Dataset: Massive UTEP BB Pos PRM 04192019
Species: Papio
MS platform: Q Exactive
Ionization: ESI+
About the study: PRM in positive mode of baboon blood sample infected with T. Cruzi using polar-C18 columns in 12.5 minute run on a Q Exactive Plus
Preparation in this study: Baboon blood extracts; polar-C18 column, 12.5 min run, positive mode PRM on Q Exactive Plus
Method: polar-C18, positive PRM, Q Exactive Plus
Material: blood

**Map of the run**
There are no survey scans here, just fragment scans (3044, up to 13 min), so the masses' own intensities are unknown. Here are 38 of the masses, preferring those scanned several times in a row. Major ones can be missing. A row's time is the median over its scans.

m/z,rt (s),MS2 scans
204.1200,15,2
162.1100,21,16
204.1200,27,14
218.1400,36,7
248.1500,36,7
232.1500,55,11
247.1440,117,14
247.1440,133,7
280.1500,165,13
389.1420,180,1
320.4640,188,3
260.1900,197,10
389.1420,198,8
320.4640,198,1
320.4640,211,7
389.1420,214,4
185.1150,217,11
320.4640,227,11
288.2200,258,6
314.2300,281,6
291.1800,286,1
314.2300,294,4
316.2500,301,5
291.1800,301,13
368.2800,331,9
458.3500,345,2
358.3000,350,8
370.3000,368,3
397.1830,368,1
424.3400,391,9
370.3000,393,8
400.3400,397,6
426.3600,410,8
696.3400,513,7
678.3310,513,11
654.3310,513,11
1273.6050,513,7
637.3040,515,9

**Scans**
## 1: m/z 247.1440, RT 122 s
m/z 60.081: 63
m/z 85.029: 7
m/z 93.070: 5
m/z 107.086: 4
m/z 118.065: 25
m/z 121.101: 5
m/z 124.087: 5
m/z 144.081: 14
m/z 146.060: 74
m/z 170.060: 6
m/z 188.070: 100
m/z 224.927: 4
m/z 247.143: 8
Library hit: Hypaphorine; C14H18N2O2; [M+H]+; C[N+](C)(C)C(Cc1c[nH]c2ccccc12)C(=O)[O-].
Assigned peaks: m/z 60.081 C3H10N+ protonated trimethylamine; m/z 118.065 C8H8N+ (*c1c[nH]c2ccccc12); m/z 144.081 C10H10N+; m/z 146.060 C9H8NO+; m/z 170.060 C11H8NO+; m/z 188.070 C11H10NO2+ (C3H9N lost); m/z 247.143 C14H19N2O2+ (precursor)

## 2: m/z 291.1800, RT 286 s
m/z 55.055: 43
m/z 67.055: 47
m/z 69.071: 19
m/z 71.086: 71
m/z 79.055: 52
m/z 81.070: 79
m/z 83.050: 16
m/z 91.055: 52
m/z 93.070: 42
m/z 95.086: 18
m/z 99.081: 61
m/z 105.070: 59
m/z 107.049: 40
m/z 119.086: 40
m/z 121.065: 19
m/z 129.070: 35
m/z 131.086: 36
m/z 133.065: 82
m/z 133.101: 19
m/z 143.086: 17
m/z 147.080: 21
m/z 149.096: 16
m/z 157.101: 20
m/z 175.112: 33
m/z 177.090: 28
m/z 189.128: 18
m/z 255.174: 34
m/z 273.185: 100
Likely formula C14H26O6 ([M+H]+, ion C14H27O6+). A better scan would help confirm this.
Assigned peaks: m/z 55.055 C4H7+; m/z 67.055 C5H7+; m/z 69.071 C5H9+; m/z 71.086 C5H11+; m/z 79.055 C6H7+; m/z 81.070 C6H9+; m/z 83.050 C5H7O+; m/z 91.055 C7H7+; m/z 93.070 C7H9+; m/z 95.086 C7H11+; m/z 99.081 C6H11O+; m/z 105.070 C8H9+; m/z 107.049 C7H7O+; m/z 119.086 C9H11+; m/z 121.065 C8H9O+; m/z 129.070 C10H9+; m/z 131.086 C10H11+; m/z 133.065 C9H9O+; m/z 133.101 C10H13+; m/z 143.086 C11H11+; m/z 147.080 C10H11O+; m/z 149.096 C10H13O+; m/z 157.101 C12H13+; m/z 175.112 C12H15O+; m/z 177.090 C11H13O2+; m/z 189.128 C13H17O+
Chance of each structure for C14H26O6 [M+H]+: 6-[2-(2-butoxyethoxy)ethoxy]-6-oxohexanoic acid, CCCCOCCOCCOC(=O)CCCCC(=O)O, p=0.42; something else, p=0.58

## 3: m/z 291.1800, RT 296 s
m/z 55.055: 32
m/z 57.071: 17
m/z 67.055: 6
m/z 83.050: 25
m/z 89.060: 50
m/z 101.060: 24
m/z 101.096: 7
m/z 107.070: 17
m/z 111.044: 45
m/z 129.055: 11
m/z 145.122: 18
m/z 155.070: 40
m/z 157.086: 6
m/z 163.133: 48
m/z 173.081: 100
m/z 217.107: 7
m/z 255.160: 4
Likely formula C14H26O6 ([M+H]+, ion C14H27O6+).
Assigned peaks: m/z 55.055 C4H7+; m/z 57.071 C4H9+; m/z 67.055 C5H7+; m/z 83.050 C5H7O+; m/z 89.060 C4H9O2+; m/z 101.060 C5H9O2+; m/z 101.096 C6H13O+; m/z 107.070 C4H11O3+; m/z 111.044 C6H7O2+; m/z 129.055 C6H9O3+; m/z 145.122 C8H17O2+; m/z 155.070 C8H11O3+; m/z 157.086 C8H13O3+; m/z 163.133 C8H19O3+; m/z 173.081 C8H13O4+; m/z 217.107 C10H17O5+ (C4H10O lost); m/z 255.160 C14H23O4+ (2 H2O lost)
Chance of each structure for C14H26O6 [M+H]+: 6-[2-(2-butoxyethoxy)ethoxy]-6-oxohexanoic acid, CCCCOCCOCCOC(=O)CCCCC(=O)O, p=0.46; something else, p=0.54

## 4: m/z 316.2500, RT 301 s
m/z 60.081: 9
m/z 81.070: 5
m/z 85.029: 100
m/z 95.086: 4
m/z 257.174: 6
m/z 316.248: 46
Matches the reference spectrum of CAR 10:0: C17H33NO4, ion [M+H]+. Branching and the place of the chain on the backbone are not determined. (acylcarnitine).
Assigned peaks: m/z 60.081 C3H10N+; m/z 81.070 C6H9+; m/z 85.029 C4H5O2+; m/z 95.086 C7H11+; m/z 257.174 C14H25O4+ (C3H9N lost); m/z 316.248 C17H34NO4+ (precursor)

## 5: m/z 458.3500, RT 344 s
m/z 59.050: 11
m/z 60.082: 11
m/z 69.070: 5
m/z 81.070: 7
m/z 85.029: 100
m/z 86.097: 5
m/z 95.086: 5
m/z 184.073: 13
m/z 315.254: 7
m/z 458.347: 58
acylcarnitine; CAR 18:1;O2; C25H47NO6; [M+H]+.
Assigned peaks: m/z 59.050 C3H7O+; m/z 60.082 C3H10N+; m/z 69.070 C5H9+; m/z 81.070 C6H9+; m/z 85.029 C4H5O2+; m/z 86.097 C5H12N+; m/z 95.086 C7H11+; m/z 315.254 C18H35O4+; m/z 458.347 C25H48NO6+ (precursor)

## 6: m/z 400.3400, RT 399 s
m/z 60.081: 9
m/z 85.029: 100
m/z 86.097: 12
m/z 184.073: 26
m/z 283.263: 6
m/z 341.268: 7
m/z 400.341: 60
[M+H]+ of CAR 16:0, C23H45NO4 (rule-based lipid annotation). Branching and the place of the chain on the backbone are not determined.
Assigned peaks: m/z 60.081 C3H10N+; m/z 85.029 C4H5O2+; m/z 86.097 C5H12N+; m/z 283.263 C18H35O2+; m/z 341.268 C20H37O4+ (C3H9N lost); m/z 400.341 C23H46NO4+ (precursor)

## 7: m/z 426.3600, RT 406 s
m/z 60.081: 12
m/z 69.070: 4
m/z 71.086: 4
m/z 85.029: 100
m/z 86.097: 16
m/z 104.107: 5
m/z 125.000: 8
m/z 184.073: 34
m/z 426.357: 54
acylcarnitine; CAR 18:1; C25H47NO4; [M+H]+. Double-bond position and branching are not determined.
Assigned peaks: m/z 60.081 C3H10N+; m/z 69.070 C5H9+; m/z 71.086 C5H11+; m/z 85.029 C4H5O2+; m/z 86.097 C5H12N+; m/z 104.107 C5H14NO+; m/z 426.357 C25H48NO4+ (precursor)

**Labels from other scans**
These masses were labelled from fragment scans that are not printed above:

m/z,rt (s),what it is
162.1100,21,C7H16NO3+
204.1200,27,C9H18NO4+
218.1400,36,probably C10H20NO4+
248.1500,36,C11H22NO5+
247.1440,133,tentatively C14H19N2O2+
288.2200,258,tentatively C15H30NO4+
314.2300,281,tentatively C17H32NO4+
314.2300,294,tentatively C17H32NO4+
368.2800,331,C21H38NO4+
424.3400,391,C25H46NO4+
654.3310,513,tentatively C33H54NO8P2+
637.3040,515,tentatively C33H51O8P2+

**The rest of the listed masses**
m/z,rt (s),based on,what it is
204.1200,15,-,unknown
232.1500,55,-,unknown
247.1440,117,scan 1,"putatively Hypaphorine, C14H18N2O2 [M+H]+"
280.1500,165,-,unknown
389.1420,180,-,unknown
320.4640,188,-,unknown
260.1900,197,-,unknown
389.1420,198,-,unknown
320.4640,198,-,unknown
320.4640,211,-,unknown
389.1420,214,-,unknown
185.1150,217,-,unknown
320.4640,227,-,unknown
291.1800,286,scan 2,probably C14H26O6 [M+H]+
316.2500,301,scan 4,"putatively CAR 10:0, C17H33NO4 [M+H]+"
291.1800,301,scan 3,probably C14H26O6 [M+H]+
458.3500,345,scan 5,"CAR 18:1;O2, C25H47NO6 [M+H]+"
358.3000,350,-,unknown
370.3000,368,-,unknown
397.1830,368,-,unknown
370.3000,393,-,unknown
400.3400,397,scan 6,"CAR 16:0, C23H45NO4 [M+H]+"
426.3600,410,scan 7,"CAR 18:1, C25H47NO4 [M+H]+"
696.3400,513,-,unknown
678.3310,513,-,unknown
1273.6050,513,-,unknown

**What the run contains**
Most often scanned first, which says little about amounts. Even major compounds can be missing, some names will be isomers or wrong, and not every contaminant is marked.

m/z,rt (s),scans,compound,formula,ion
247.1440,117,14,putatively Hypaphorine,C14H18N2O2,[M+H]+
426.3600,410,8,CAR 18:1,C25H47NO4,[M+H]+
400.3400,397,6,CAR 16:0,C23H45NO4,[M+H]+
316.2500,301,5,putatively CAR 10:0,C17H33NO4,[M+H]+
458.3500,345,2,CAR 18:1;O2,C25H47NO6,[M+H]+